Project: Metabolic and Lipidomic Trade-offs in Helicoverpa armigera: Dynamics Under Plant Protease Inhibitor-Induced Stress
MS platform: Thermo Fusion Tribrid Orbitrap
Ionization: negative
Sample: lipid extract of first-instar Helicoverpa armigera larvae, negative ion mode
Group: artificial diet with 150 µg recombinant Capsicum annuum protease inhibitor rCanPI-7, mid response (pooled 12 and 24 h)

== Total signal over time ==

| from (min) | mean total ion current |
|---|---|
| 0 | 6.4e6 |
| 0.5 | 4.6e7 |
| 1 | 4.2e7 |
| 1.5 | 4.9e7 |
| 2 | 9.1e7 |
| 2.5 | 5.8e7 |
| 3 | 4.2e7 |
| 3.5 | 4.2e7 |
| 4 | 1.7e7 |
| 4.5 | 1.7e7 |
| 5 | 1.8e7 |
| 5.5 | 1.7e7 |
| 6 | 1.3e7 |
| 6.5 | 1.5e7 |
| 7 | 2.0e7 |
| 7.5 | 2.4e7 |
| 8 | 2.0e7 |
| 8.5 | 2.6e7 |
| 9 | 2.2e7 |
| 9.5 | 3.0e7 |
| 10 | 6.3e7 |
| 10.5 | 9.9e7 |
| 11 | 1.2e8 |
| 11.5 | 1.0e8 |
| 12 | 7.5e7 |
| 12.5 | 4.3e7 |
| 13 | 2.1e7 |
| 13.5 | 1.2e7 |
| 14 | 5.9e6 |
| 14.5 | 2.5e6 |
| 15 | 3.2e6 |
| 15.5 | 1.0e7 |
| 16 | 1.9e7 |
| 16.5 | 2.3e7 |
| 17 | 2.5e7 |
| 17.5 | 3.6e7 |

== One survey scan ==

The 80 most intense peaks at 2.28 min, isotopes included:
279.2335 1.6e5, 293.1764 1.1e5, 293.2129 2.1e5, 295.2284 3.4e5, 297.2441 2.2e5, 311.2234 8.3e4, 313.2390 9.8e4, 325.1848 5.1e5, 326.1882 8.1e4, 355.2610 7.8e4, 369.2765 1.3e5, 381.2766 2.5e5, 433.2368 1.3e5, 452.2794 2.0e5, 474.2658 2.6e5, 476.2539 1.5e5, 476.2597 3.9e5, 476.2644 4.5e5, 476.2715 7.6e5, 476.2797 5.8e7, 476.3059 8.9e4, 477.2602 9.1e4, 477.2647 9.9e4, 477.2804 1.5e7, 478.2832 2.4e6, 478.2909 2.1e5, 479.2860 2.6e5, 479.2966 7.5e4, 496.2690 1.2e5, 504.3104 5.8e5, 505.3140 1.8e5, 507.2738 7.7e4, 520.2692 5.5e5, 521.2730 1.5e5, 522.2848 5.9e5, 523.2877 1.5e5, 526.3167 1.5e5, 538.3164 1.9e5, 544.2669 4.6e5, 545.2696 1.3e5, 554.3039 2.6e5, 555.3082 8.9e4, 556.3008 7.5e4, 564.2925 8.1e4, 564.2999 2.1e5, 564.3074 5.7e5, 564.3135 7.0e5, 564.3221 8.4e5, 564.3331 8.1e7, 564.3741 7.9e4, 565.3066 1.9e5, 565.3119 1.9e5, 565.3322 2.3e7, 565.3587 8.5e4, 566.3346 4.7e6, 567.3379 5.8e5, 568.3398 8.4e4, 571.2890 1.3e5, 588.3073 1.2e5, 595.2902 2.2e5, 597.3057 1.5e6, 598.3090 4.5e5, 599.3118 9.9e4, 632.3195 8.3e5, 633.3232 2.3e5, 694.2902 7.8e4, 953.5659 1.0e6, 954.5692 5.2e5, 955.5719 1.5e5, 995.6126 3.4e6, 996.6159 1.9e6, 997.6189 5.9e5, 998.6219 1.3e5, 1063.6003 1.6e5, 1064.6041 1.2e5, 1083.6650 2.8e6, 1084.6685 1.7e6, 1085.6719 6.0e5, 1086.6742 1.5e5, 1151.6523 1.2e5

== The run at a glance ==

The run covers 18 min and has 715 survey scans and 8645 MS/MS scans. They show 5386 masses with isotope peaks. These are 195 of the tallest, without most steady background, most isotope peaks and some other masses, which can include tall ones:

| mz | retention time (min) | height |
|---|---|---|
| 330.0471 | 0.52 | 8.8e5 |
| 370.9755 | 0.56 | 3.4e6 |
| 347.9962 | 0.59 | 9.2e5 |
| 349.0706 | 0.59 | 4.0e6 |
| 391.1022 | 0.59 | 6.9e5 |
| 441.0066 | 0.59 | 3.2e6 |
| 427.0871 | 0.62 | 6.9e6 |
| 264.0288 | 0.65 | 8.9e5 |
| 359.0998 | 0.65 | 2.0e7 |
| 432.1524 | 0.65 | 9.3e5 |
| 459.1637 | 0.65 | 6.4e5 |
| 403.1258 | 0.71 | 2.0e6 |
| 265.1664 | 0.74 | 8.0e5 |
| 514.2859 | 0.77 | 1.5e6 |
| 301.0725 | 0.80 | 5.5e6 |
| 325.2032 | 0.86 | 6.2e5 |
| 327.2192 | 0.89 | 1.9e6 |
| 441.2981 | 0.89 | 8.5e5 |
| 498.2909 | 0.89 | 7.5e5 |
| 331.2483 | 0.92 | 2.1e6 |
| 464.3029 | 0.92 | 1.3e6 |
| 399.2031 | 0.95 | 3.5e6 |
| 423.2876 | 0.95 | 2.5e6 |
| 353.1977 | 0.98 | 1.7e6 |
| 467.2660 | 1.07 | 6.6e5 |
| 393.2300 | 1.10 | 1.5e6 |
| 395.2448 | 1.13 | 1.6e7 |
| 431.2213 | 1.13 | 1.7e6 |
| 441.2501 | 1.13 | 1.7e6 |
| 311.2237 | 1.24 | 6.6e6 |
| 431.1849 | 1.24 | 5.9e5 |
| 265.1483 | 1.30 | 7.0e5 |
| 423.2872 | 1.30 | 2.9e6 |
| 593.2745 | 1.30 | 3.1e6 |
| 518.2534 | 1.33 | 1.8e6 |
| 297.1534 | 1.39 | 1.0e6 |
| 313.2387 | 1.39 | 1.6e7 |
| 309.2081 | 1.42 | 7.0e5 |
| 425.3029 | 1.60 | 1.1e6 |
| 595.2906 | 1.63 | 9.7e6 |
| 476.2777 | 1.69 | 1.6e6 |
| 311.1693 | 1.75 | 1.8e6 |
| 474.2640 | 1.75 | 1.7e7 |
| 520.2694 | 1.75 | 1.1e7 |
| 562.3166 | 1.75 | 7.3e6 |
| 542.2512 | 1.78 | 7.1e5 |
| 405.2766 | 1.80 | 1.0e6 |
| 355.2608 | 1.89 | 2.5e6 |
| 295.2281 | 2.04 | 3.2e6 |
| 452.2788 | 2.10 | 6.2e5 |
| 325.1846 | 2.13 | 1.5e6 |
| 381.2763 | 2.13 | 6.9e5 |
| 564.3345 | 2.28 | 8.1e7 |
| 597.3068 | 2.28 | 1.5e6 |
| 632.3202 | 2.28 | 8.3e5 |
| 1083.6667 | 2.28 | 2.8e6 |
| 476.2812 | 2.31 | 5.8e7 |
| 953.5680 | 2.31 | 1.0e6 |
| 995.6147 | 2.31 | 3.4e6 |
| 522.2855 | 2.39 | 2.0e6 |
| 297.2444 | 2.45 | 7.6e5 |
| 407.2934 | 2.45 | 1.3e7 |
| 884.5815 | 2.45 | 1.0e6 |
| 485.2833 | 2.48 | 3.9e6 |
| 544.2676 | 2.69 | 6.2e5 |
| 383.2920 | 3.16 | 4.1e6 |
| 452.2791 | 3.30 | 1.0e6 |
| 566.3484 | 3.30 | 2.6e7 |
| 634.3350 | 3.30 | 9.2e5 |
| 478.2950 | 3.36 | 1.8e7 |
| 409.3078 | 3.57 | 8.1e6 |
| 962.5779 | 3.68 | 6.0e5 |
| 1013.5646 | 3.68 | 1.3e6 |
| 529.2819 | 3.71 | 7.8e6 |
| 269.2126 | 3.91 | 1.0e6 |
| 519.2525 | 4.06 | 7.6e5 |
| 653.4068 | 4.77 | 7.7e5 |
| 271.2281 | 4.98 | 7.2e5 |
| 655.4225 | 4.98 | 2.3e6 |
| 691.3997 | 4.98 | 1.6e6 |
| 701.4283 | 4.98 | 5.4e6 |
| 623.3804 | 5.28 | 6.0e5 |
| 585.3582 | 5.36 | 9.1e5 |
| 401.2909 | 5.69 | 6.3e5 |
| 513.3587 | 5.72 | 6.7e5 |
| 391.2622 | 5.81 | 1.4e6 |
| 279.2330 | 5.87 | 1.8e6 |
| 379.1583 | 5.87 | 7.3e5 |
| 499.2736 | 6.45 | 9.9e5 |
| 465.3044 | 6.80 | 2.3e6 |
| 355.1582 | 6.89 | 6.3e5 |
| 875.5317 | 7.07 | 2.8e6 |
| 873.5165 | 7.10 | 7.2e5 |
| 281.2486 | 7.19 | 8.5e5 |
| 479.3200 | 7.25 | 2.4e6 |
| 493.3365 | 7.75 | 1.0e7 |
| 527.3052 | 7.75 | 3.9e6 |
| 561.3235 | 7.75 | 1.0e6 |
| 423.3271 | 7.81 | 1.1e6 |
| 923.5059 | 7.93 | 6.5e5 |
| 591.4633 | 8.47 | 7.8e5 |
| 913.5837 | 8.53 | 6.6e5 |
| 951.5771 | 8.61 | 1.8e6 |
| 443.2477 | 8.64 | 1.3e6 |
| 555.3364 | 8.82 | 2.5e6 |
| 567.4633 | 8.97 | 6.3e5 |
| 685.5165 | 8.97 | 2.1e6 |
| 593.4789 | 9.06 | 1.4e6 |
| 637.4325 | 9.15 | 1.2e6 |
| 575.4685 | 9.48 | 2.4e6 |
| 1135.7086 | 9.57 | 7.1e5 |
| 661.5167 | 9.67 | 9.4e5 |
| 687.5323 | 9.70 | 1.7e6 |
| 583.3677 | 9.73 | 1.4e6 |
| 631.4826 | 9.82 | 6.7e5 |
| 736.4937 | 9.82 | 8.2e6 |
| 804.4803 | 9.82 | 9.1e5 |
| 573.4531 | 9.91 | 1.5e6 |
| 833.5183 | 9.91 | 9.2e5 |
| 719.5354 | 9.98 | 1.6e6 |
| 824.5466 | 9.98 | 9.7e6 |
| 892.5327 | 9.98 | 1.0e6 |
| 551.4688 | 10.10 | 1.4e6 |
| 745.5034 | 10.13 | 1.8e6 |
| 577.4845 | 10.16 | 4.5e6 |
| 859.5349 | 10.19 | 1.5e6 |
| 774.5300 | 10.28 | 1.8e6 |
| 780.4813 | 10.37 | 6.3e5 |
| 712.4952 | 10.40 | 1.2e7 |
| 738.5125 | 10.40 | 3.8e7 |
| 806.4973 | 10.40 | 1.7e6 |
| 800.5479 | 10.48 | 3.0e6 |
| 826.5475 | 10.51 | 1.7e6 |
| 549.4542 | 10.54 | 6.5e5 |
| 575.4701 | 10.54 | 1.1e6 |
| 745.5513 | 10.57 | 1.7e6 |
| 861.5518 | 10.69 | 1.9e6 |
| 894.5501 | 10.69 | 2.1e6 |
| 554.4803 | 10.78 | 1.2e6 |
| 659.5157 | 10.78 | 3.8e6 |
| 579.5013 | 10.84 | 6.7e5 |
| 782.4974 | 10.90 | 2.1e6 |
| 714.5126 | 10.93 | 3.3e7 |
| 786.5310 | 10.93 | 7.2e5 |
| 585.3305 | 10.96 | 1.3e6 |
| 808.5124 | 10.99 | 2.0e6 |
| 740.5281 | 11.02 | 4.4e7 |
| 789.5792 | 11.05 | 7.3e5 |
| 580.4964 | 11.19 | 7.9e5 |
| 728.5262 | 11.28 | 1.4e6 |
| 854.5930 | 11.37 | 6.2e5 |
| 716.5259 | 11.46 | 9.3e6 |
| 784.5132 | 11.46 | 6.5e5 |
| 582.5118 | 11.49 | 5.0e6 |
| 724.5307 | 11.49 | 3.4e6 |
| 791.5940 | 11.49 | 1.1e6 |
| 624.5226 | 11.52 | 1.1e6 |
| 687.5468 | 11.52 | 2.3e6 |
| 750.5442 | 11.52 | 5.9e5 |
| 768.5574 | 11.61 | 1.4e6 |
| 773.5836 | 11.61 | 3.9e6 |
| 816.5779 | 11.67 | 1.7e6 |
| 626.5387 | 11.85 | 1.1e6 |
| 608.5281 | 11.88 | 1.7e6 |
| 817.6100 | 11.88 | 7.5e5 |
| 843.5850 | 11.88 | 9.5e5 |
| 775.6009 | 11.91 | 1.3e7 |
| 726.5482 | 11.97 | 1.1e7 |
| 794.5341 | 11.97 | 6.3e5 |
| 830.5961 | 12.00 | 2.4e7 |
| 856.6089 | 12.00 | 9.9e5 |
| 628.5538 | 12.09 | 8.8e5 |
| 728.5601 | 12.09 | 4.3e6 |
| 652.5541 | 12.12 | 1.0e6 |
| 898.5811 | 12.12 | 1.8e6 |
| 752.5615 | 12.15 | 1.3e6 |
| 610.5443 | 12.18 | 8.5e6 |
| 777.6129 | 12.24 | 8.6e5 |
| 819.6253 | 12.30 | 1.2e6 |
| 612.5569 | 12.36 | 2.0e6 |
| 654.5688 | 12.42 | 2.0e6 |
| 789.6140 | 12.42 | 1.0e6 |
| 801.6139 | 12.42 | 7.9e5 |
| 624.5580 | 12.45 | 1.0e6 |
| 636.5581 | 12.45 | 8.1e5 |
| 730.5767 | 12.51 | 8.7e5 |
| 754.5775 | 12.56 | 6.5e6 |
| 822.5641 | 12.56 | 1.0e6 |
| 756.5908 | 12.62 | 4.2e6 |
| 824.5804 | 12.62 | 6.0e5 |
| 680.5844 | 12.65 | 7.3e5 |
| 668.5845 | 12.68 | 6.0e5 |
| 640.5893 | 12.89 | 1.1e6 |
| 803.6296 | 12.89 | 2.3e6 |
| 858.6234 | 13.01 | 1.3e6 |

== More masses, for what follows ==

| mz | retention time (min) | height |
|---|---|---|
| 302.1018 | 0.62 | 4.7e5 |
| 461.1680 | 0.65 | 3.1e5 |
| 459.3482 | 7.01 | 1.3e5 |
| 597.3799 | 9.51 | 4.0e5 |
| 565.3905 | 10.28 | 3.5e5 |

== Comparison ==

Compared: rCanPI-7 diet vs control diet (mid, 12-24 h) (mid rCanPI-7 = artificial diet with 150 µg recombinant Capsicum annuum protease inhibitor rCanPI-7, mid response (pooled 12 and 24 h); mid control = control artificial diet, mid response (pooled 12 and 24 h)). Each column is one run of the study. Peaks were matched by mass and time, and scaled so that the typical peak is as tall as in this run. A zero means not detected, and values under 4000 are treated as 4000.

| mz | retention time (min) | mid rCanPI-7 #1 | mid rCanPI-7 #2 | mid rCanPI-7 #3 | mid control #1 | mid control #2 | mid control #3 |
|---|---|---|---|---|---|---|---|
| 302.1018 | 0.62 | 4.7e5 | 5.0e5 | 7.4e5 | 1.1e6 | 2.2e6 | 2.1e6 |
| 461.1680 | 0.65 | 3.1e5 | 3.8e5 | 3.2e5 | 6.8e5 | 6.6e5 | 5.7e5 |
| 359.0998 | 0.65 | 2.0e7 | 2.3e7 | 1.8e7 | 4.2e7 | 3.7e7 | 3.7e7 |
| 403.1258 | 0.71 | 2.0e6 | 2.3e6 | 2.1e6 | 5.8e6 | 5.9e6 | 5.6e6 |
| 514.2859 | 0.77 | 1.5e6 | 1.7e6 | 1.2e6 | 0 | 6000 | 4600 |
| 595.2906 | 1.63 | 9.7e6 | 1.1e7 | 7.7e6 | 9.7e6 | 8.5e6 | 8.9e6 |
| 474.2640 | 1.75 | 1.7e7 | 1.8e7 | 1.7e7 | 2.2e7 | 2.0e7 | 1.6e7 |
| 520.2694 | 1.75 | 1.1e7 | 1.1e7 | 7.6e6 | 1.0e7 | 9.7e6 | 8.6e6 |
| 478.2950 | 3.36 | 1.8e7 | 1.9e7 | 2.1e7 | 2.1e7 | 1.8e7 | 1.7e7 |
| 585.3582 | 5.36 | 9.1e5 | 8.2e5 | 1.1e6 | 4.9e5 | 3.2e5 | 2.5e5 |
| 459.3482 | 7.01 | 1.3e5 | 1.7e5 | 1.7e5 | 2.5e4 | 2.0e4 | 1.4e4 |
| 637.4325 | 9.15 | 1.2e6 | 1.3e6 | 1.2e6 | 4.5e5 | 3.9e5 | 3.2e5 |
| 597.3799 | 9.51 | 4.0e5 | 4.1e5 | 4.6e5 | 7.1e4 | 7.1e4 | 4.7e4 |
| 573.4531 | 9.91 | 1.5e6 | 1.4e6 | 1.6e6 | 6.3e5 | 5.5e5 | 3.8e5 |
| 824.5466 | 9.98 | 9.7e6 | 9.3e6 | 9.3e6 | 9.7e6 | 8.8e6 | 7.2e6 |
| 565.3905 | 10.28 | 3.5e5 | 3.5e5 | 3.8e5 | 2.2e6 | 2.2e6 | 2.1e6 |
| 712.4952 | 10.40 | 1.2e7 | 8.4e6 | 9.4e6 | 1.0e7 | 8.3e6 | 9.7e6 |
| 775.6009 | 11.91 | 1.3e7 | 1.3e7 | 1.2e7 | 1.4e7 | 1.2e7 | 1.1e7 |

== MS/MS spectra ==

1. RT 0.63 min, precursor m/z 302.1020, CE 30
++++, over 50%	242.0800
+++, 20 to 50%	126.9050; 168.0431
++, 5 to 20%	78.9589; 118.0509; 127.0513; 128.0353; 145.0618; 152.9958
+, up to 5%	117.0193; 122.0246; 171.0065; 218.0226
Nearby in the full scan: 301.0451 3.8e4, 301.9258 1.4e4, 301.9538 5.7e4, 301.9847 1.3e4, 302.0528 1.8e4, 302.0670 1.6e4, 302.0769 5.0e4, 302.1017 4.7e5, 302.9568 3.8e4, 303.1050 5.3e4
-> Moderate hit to Glycero-3-phosphocholine, C[N+](C)(C)CCOP(=O)([O-])OCC(O)CO; C8H20NO6P as [M+HCOO]-. The formula is firmer than the structure.

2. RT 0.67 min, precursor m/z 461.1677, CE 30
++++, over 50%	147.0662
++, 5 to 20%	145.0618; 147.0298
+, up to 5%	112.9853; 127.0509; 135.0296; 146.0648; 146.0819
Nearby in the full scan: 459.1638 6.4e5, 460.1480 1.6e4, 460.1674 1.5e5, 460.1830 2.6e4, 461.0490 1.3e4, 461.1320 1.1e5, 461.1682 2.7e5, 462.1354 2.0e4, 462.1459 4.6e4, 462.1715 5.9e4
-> Tentatively CCC(C)(O)C(O)C(=O)OCc1ccc(OC2OC(CO)C(O)C(O)C2O)cc1 or a related isomer (C19H28O10, [M+HCOO]-). Estimated probability 0.53.
Ranked candidates for C19H28O10 [M+HCOO]-: 0.19 CCC(C)(O)C(O)C(=O)OCc1ccc(OC2OC(CO)C(O)C(O)C2O)cc1; 0.81 none of these

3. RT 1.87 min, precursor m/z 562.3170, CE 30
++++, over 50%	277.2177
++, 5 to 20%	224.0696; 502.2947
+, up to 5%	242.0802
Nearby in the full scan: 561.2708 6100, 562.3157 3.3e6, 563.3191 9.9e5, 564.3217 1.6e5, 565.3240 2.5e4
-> [M+HCOO]- of LPC 18:3, C26H48NO7P (rule-based lipid annotation).

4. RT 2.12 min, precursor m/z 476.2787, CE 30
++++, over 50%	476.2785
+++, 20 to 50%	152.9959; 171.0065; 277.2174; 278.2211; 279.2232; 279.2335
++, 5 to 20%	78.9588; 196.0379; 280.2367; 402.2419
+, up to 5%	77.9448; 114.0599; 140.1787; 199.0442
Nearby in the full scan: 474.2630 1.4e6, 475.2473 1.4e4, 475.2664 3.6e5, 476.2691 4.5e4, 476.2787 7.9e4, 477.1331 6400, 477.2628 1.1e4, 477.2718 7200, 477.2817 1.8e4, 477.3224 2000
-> Lipid: LPE 18:2 (C23H44NO7P, [M-H]-).

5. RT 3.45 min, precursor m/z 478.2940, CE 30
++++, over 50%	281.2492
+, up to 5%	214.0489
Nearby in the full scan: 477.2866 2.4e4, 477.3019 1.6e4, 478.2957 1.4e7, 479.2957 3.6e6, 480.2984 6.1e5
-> A weak lead: LPE 18:1, C23H46NO7P, [M-H]-. Estimated probability 0.56.

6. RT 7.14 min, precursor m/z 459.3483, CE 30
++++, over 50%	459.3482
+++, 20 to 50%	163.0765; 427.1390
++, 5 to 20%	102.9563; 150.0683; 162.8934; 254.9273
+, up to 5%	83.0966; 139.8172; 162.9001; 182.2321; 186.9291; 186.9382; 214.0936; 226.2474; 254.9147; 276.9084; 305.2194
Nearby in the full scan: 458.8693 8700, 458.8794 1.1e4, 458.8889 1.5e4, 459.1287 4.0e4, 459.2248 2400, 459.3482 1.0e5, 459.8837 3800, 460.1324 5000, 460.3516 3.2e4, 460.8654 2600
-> Likely formula C29H48O4 ([M-H]-, ion C29H47O4-).

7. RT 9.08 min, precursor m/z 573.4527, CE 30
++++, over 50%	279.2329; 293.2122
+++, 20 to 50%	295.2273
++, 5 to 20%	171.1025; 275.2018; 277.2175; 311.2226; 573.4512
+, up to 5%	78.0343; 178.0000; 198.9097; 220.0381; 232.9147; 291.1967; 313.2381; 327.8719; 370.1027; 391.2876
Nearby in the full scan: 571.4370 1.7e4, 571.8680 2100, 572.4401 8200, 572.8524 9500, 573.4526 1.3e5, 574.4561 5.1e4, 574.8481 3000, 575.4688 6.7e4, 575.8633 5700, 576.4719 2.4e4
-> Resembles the [M-H]- spectrum of *OC(C=CCCCCCC)CCCCCCC(=O)O with * = one 18:2 acyl chain (m/z 531.4419); the precursor differs by +C2H2O. Formula C36H62O5, [M-H]-. The link is tentative.

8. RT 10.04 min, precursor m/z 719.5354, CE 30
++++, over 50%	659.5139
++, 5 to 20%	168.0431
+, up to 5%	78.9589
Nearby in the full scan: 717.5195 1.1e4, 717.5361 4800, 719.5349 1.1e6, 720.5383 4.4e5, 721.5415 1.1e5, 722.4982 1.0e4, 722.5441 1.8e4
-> Losses from the precursor: C2H4O2 to 659.5139. Probably SM 32:1;O2, C37H75N2O6P, as [M+HCOO]-. Estimated probability 0.87.

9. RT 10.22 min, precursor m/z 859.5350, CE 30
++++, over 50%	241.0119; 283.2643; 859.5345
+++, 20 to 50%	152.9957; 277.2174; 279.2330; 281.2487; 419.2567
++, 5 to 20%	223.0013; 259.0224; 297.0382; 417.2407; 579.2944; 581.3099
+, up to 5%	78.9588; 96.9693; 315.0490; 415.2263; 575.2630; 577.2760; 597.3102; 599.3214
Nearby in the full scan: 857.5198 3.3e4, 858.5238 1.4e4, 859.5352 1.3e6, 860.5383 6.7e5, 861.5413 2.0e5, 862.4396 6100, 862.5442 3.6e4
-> Fragments are those of a phosphatidylinositol. Mass fits PI 36:3, C45H81O13P, as [M-H]-.

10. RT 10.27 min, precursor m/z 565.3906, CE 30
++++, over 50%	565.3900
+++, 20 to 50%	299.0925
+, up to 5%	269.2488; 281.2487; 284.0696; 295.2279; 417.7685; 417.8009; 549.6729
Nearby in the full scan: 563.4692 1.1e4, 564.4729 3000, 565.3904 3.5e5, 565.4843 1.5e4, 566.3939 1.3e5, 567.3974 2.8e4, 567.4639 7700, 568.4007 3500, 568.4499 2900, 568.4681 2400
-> Likely formula C36H54O5 ([M-H]-, ion C36H53O5-). Estimated probability 0.83.

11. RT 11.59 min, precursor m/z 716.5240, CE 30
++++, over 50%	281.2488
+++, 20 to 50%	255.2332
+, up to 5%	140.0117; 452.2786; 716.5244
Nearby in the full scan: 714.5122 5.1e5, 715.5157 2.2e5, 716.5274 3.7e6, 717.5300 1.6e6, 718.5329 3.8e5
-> [M-H]- of PE 16:0_18:1, C39H76NO8P (rule-based lipid annotation). Double-bond positions are not determined.

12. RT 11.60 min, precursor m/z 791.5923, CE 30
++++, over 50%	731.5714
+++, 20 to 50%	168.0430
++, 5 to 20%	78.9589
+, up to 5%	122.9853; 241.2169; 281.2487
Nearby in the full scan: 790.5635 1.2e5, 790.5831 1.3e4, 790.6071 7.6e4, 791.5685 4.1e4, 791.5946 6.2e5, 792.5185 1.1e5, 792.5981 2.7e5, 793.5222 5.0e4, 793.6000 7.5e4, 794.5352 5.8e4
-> Losses from the precursor: C2H4O2 to 731.5714. A weak lead: SM 36:1;O3, C41H83N2O7P, [M+HCOO]-. Estimated probability 0.66.

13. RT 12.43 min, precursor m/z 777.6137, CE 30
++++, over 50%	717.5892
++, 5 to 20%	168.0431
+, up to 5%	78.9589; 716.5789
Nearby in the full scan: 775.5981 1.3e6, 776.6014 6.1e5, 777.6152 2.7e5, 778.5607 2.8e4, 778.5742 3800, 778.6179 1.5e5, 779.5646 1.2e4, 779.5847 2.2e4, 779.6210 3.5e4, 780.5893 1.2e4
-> SM 36:0;O2, C41H85N2O6P, [M+HCOO]-; sphingomyelin by its class-specific fragments. Sum composition; the individual chains are not resolved.

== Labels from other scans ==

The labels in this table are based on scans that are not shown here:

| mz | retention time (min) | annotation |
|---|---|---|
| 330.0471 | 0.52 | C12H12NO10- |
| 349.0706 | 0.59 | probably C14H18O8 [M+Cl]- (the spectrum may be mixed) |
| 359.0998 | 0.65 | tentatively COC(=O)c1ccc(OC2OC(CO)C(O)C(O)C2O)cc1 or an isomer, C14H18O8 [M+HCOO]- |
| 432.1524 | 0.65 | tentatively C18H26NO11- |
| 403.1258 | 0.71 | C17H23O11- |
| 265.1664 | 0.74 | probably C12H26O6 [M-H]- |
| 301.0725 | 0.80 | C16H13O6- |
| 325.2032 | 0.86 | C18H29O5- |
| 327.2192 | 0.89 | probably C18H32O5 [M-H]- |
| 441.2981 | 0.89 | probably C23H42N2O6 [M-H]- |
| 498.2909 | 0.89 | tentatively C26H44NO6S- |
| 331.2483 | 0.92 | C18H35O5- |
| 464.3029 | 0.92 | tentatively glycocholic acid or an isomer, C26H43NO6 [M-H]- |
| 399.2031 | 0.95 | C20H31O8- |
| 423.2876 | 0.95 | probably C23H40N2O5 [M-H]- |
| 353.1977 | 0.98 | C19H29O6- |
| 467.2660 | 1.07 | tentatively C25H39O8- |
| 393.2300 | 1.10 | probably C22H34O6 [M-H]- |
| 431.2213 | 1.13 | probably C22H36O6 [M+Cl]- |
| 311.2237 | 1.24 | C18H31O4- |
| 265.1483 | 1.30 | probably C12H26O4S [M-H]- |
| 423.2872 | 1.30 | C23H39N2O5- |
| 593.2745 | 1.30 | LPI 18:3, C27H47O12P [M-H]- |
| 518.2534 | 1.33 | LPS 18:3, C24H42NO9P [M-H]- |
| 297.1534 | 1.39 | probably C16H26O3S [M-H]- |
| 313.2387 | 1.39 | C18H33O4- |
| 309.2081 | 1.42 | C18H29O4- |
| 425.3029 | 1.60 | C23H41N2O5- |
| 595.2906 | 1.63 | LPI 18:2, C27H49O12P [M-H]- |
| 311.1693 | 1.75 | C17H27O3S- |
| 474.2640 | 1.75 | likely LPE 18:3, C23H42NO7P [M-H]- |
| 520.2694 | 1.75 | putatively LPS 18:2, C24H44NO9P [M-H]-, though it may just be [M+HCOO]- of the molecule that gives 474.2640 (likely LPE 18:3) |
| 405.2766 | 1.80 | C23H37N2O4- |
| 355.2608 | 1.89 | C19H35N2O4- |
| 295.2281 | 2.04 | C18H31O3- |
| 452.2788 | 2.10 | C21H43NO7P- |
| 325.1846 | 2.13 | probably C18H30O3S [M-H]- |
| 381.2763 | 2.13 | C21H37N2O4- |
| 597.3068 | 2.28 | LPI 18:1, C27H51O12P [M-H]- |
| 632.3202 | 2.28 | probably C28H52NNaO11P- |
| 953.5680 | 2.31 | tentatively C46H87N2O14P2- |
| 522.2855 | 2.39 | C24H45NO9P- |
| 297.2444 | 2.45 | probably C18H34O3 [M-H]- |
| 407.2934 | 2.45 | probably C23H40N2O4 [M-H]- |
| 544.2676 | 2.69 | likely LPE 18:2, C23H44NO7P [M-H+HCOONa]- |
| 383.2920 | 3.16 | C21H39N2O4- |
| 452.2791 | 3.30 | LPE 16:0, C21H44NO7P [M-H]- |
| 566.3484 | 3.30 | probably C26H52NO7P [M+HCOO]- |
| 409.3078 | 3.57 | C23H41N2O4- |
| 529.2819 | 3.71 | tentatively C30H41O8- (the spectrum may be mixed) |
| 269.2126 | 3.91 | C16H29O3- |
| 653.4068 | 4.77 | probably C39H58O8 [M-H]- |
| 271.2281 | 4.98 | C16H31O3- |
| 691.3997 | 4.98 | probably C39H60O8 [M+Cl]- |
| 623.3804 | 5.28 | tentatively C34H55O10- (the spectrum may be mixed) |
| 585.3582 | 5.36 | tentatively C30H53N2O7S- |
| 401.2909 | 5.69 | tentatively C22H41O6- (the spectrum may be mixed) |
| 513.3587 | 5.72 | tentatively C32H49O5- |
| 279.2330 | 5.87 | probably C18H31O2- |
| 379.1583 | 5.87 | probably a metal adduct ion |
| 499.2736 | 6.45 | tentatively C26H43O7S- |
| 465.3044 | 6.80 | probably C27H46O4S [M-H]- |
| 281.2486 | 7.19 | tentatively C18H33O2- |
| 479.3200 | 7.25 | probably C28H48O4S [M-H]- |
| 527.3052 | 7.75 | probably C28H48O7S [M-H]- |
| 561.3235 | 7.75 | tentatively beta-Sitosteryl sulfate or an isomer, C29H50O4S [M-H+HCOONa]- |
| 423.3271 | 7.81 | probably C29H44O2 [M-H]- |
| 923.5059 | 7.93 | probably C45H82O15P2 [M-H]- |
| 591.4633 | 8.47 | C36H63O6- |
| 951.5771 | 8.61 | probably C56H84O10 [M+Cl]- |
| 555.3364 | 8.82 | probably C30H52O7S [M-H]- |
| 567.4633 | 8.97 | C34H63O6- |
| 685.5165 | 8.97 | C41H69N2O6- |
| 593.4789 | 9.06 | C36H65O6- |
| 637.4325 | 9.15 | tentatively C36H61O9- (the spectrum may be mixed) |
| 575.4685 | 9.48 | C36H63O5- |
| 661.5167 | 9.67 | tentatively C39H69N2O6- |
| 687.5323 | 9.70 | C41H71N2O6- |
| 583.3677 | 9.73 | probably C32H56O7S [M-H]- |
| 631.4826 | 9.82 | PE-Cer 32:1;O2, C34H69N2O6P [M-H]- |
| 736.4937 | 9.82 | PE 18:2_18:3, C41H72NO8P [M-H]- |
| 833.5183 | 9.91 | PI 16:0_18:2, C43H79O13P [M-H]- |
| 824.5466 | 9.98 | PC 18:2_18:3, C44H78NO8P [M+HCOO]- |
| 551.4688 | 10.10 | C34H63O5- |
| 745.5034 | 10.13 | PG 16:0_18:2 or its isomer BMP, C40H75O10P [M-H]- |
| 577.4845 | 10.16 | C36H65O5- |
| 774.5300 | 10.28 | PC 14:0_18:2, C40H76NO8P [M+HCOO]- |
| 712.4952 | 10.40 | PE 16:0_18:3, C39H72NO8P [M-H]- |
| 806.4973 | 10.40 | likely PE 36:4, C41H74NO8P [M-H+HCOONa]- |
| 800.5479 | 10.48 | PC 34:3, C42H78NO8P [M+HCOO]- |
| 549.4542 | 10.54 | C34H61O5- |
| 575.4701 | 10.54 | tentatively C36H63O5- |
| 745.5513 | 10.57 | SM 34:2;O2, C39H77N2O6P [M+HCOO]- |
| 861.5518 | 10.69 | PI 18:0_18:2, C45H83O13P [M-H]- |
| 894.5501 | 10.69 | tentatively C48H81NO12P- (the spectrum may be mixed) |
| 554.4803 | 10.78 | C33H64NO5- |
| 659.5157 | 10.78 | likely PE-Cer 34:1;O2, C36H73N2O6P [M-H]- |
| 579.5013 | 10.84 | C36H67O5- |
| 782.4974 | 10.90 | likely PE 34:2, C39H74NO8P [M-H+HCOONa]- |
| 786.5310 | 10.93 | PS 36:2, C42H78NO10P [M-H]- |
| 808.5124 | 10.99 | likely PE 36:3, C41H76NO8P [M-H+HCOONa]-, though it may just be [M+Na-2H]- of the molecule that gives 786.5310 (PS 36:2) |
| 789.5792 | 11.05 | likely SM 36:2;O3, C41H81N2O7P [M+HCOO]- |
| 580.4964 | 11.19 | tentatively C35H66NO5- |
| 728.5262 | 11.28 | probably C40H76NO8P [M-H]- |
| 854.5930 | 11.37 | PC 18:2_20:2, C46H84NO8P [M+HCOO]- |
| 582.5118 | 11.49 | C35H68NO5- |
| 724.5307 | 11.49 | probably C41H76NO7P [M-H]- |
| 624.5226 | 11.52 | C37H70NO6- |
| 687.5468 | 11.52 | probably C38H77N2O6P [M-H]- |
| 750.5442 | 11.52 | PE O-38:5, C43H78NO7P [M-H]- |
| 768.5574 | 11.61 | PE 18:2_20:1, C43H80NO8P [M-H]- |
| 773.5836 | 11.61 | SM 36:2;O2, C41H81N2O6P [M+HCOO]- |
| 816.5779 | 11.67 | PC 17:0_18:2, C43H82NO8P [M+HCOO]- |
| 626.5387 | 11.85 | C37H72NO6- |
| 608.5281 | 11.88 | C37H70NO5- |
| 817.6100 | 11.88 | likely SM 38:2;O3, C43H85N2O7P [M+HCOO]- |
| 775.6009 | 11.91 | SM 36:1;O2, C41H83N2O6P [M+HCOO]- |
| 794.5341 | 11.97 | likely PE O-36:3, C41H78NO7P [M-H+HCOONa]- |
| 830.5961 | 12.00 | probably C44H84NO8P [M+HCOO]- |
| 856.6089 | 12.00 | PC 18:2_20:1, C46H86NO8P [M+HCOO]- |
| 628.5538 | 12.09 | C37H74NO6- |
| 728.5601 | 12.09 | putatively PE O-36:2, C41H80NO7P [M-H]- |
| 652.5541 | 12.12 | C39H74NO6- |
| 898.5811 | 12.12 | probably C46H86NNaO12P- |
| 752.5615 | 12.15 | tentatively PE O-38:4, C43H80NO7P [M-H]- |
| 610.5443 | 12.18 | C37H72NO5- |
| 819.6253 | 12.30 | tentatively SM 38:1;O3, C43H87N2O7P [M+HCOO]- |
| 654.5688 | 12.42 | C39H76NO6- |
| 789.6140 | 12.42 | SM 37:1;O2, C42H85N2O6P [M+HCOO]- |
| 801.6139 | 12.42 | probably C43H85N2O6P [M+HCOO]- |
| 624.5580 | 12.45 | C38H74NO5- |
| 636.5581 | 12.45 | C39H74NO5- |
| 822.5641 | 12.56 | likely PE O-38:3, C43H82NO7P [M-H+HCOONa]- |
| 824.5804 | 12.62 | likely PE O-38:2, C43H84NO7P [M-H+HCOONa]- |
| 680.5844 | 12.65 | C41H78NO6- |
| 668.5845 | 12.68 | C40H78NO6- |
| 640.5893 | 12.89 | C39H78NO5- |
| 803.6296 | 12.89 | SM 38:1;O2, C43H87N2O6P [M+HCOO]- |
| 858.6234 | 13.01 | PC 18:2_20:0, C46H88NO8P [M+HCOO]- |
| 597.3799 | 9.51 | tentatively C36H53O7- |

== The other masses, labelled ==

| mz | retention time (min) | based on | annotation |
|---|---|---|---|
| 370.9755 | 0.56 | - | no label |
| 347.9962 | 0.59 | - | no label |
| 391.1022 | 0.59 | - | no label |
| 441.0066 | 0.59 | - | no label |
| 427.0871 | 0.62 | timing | probably [M+HCOO+HCOONa]- of the molecule that gives 359.0998 (tentatively COC(=O)c1ccc(OC2OC(CO)C(O)C(O)C2O)cc1 or an isomer) |
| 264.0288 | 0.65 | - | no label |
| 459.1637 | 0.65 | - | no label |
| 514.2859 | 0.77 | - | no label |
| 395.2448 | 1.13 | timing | probably [M-H]- of the molecule that gives 431.2213 (C22H36O6) |
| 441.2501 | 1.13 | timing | probably [M+HCOO]- of the molecule that gives 431.2213 (C22H36O6) |
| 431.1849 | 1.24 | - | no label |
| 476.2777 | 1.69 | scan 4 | LPE 18:2, C23H44NO7P [M-H]- |
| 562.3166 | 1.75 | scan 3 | LPC 18:3, C26H48NO7P [M+HCOO]- |
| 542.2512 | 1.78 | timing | probably [M-H+HCOONa]- of the molecule that gives 474.2640 (likely LPE 18:3) |
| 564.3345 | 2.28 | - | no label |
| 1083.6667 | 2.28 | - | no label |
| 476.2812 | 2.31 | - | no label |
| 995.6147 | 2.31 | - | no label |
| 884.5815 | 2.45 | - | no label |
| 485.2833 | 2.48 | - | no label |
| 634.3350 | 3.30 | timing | probably [M+HCOO+HCOONa]- of the molecule that gives 566.3484 (C26H52NO7P) |
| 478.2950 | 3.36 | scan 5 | tentatively LPE 18:1, C23H46NO7P [M-H]- |
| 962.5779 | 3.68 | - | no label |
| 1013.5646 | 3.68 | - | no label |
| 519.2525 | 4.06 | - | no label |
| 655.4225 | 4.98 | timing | probably [M-H]- of the molecule that gives 691.3997 (C39H60O8) |
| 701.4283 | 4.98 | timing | probably [M+HCOO]- of the molecule that gives 691.3997 (C39H60O8) |
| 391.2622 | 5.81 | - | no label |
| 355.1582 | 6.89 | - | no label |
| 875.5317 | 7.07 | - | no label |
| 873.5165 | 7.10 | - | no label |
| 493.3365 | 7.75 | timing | probably [M-H]- of the molecule that gives 561.3235 (tentatively beta-Sitosteryl sulfate or an isomer) |
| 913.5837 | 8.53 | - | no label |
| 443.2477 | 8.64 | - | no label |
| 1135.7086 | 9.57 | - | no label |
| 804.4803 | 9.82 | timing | probably [M-H+HCOONa]- of the molecule that gives 736.4937 (PE 18:2_18:3) |
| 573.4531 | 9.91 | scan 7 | probably C36H62O5 [M-H]- |
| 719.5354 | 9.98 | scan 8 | likely SM 32:1;O2, C37H75N2O6P [M+HCOO]- |
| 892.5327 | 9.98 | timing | probably [M+HCOO+HCOONa]- of the molecule that gives 824.5466 (PC 18:2_18:3) |
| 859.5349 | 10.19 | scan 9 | PI 36:3, C45H81O13P [M-H]- |
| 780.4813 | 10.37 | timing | probably [M-H+HCOONa]- of the molecule that gives 712.4952 (PE 16:0_18:3) |
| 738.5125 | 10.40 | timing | probably [M-H]- of the molecule that gives 806.4973 (likely PE 36:4) |
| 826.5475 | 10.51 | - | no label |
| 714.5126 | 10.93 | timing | probably [M-H]- of the molecule that gives 782.4974 (likely PE 34:2) |
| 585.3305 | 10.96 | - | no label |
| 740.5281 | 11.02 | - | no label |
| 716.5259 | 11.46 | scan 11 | PE 16:0_18:1, C39H76NO8P [M-H]- |
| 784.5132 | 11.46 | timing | probably [M-H+HCOONa]- of the molecule that gives 716.5259 (PE 16:0_18:1) |
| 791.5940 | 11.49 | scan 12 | tentatively SM 36:1;O3, C41H83N2O7P [M+HCOO]- |
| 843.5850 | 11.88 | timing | probably [M+HCOO+HCOONa]- of the molecule that gives 775.6009 (SM 36:1;O2) |
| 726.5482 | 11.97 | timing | probably [M-H]- of the molecule that gives 794.5341 (likely PE O-36:3) |
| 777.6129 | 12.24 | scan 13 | SM 36:0;O2, C41H85N2O6P [M+HCOO]- |
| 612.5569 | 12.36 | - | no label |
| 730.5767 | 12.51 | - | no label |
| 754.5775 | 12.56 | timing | probably [M-H]- of the molecule that gives 822.5641 (likely PE O-38:3) |
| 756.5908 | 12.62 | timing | probably [M-H]- of the molecule that gives 824.5804 (likely PE O-38:2) |
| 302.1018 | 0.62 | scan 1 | tentatively Glycero-3-phosphocholine or an isomer, C8H20NO6P [M+HCOO]- |
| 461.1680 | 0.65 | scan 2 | tentatively CCC(C)(O)C(O)C(=O)OCc1ccc(OC2OC(CO)C(O)C(O)C2O)cc1 or an isomer, C19H28O10 [M+HCOO]- |
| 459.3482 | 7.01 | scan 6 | probably C29H48O4 [M-H]- |
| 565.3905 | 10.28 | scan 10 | probably C36H54O5 [M-H]- |

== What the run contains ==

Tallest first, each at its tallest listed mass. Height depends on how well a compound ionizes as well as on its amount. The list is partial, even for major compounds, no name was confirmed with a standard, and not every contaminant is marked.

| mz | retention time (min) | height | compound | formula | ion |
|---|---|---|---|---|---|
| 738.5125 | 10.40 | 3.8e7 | likely PE 36:4 | C41H74NO8P | probably [M-H]- |
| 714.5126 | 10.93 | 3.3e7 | likely PE 34:2 | C39H74NO8P | probably [M-H]- |
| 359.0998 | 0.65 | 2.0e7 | tentatively COC(=O)c1ccc(OC2OC(CO)C(O)C(O)C2O)cc1 or an isomer | C14H18O8 | [M+HCOO]- |
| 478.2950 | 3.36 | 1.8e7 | tentatively LPE 18:1 | C23H46NO7P | [M-H]- |
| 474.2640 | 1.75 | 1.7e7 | likely LPE 18:3 | C23H42NO7P | [M-H]- |
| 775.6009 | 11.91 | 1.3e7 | SM 36:1;O2 | C41H83N2O6P | [M+HCOO]- |
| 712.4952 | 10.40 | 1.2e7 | PE 16:0_18:3 | C39H72NO8P | [M-H]- |
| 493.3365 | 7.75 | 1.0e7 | tentatively beta-Sitosteryl sulfate or an isomer | C29H50O4S | probably [M-H]- |
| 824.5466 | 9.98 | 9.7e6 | PC 18:2_18:3 | C44H78NO8P | [M+HCOO]- |
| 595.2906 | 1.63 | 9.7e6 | LPI 18:2 | C27H49O12P | [M-H]- |
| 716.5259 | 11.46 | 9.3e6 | PE 16:0_18:1 | C39H76NO8P | [M-H]- |
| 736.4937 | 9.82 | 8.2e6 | PE 18:2_18:3 | C41H72NO8P | [M-H]- |
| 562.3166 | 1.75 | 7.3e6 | LPC 18:3 | C26H48NO7P | [M+HCOO]- |
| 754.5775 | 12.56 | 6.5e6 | likely PE O-38:3 | C43H82NO7P | probably [M-H]- |
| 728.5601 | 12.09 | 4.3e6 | putatively PE O-36:2 | C41H80NO7P | [M-H]- |
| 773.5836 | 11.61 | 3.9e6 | SM 36:2;O2 | C41H81N2O6P | [M+HCOO]- |
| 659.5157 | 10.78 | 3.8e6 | likely PE-Cer 34:1;O2 | C36H73N2O6P | [M-H]- |
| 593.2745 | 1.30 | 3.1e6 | LPI 18:3 | C27H47O12P | [M-H]- |
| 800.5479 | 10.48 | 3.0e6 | PC 34:3 | C42H78NO8P | [M+HCOO]- |
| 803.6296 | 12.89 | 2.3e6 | SM 38:1;O2 | C43H87N2O6P | [M+HCOO]- |
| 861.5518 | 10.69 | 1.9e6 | PI 18:0_18:2 | C45H83O13P | [M-H]- |
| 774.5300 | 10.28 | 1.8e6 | PC 14:0_18:2 | C40H76NO8P | [M+HCOO]- |
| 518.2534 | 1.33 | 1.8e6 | LPS 18:3 | C24H42NO9P | [M-H]- |
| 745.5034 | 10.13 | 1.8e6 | PG 16:0_18:2 or its isomer BMP | C40H75O10P | [M-H]- |
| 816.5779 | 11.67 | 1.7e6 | PC 17:0_18:2 | C43H82NO8P | [M+HCOO]- |
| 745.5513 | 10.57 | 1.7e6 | SM 34:2;O2 | C39H77N2O6P | [M+HCOO]- |
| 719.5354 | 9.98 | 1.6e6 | likely SM 32:1;O2 | C37H75N2O6P | [M+HCOO]- |
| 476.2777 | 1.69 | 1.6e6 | LPE 18:2 | C23H44NO7P | [M-H]- |
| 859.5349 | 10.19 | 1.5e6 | PI 36:3 | C45H81O13P | [M-H]- |
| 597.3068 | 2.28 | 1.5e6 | LPI 18:1 | C27H51O12P | [M-H]- |
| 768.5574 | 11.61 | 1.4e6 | PE 18:2_20:1 | C43H80NO8P | [M-H]- |
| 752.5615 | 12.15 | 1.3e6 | tentatively PE O-38:4 | C43H80NO7P | [M-H]- |
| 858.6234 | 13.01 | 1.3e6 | PC 18:2_20:0 | C46H88NO8P | [M+HCOO]- |
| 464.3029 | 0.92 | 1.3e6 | tentatively glycocholic acid or an isomer | C26H43NO6 | [M-H]- |
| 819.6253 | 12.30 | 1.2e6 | tentatively SM 38:1;O3 | C43H87N2O7P | [M+HCOO]- |
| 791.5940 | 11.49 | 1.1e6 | tentatively SM 36:1;O3 | C41H83N2O7P | [M+HCOO]- |
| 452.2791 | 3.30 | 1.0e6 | LPE 16:0 | C21H44NO7P | [M-H]- |
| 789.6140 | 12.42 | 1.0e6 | SM 37:1;O2 | C42H85N2O6P | [M+HCOO]- |
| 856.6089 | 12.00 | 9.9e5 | PC 18:2_20:1 | C46H86NO8P | [M+HCOO]- |
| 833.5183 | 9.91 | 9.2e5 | PI 16:0_18:2 | C43H79O13P | [M-H]- |
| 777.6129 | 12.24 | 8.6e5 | SM 36:0;O2 | C41H85N2O6P | [M+HCOO]- |
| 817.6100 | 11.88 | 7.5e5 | likely SM 38:2;O3 | C43H85N2O7P | [M+HCOO]- |

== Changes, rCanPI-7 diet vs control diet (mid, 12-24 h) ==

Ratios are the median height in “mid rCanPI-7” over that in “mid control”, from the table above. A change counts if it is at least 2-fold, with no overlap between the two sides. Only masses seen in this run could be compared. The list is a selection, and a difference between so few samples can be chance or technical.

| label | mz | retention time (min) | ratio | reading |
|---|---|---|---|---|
| no label | 514.2859 | 0.77 | 330 | higher in mid rCanPI-7 |
| probably C29H48O4 [M-H]- | 459.3482 | 7.01 | 8.5 | higher in mid rCanPI-7 |
| tentatively C36H53O7- | 597.3799 | 9.51 | 5.8 | higher in mid rCanPI-7 |
| tentatively C36H61O9- (the spectrum may be mixed) | 637.4325 | 9.15 | 3.1 | higher in mid rCanPI-7 |
| tentatively C30H53N2O7S- | 585.3582 | 5.36 | 2.8 | higher in mid rCanPI-7 |
| probably C36H62O5 [M-H]- | 573.4531 | 9.91 | 2.7 | higher in mid rCanPI-7 |
| putatively LPS 18:2, C24H44NO9P [M-H]-, though it may just be [M+HCOO]- of the molecule that gives 474.2640 (likely LPE 18:3) | 520.2694 | 1.75 | 1.1 | no clear change |
| LPI 18:2, C27H49O12P [M-H]- | 595.2906 | 1.63 | 1.1 | no clear change |
| SM 36:1;O2, C41H83N2O6P [M+HCOO]- | 775.6009 | 11.91 | 1.1 | no clear change |
| PC 18:2_18:3, C44H78NO8P [M+HCOO]- | 824.5466 | 9.98 | 1.1 | no clear change |
| tentatively LPE 18:1, C23H46NO7P [M-H]- | 478.2950 | 3.36 | 1.1 | no clear change |
| PE 16:0_18:3, C39H72NO8P [M-H]- | 712.4952 | 10.40 | 0.97 | no clear change |
| likely LPE 18:3, C23H42NO7P [M-H]- | 474.2640 | 1.75 | 0.85 | no clear change |
| tentatively COC(=O)c1ccc(OC2OC(CO)C(O)C(O)C2O)cc1 or an isomer, C14H18O8 [M+HCOO]- | 359.0998 | 0.65 | 0.54 | no clear change |
| tentatively CCC(C)(O)C(O)C(=O)OCc1ccc(OC2OC(CO)C(O)C(O)C2O)cc1 or an isomer, C19H28O10 [M+HCOO]- | 461.1680 | 0.65 | 0.48 | lower in mid rCanPI-7 |
| C17H23O11- | 403.1258 | 0.71 | 0.36 | lower in mid rCanPI-7 |
| tentatively Glycero-3-phosphocholine or an isomer, C8H20NO6P [M+HCOO]- | 302.1018 | 0.62 | 0.24 | lower in mid rCanPI-7 |
| probably C36H54O5 [M-H]- | 565.3905 | 10.28 | 0.16 | lower in mid rCanPI-7 |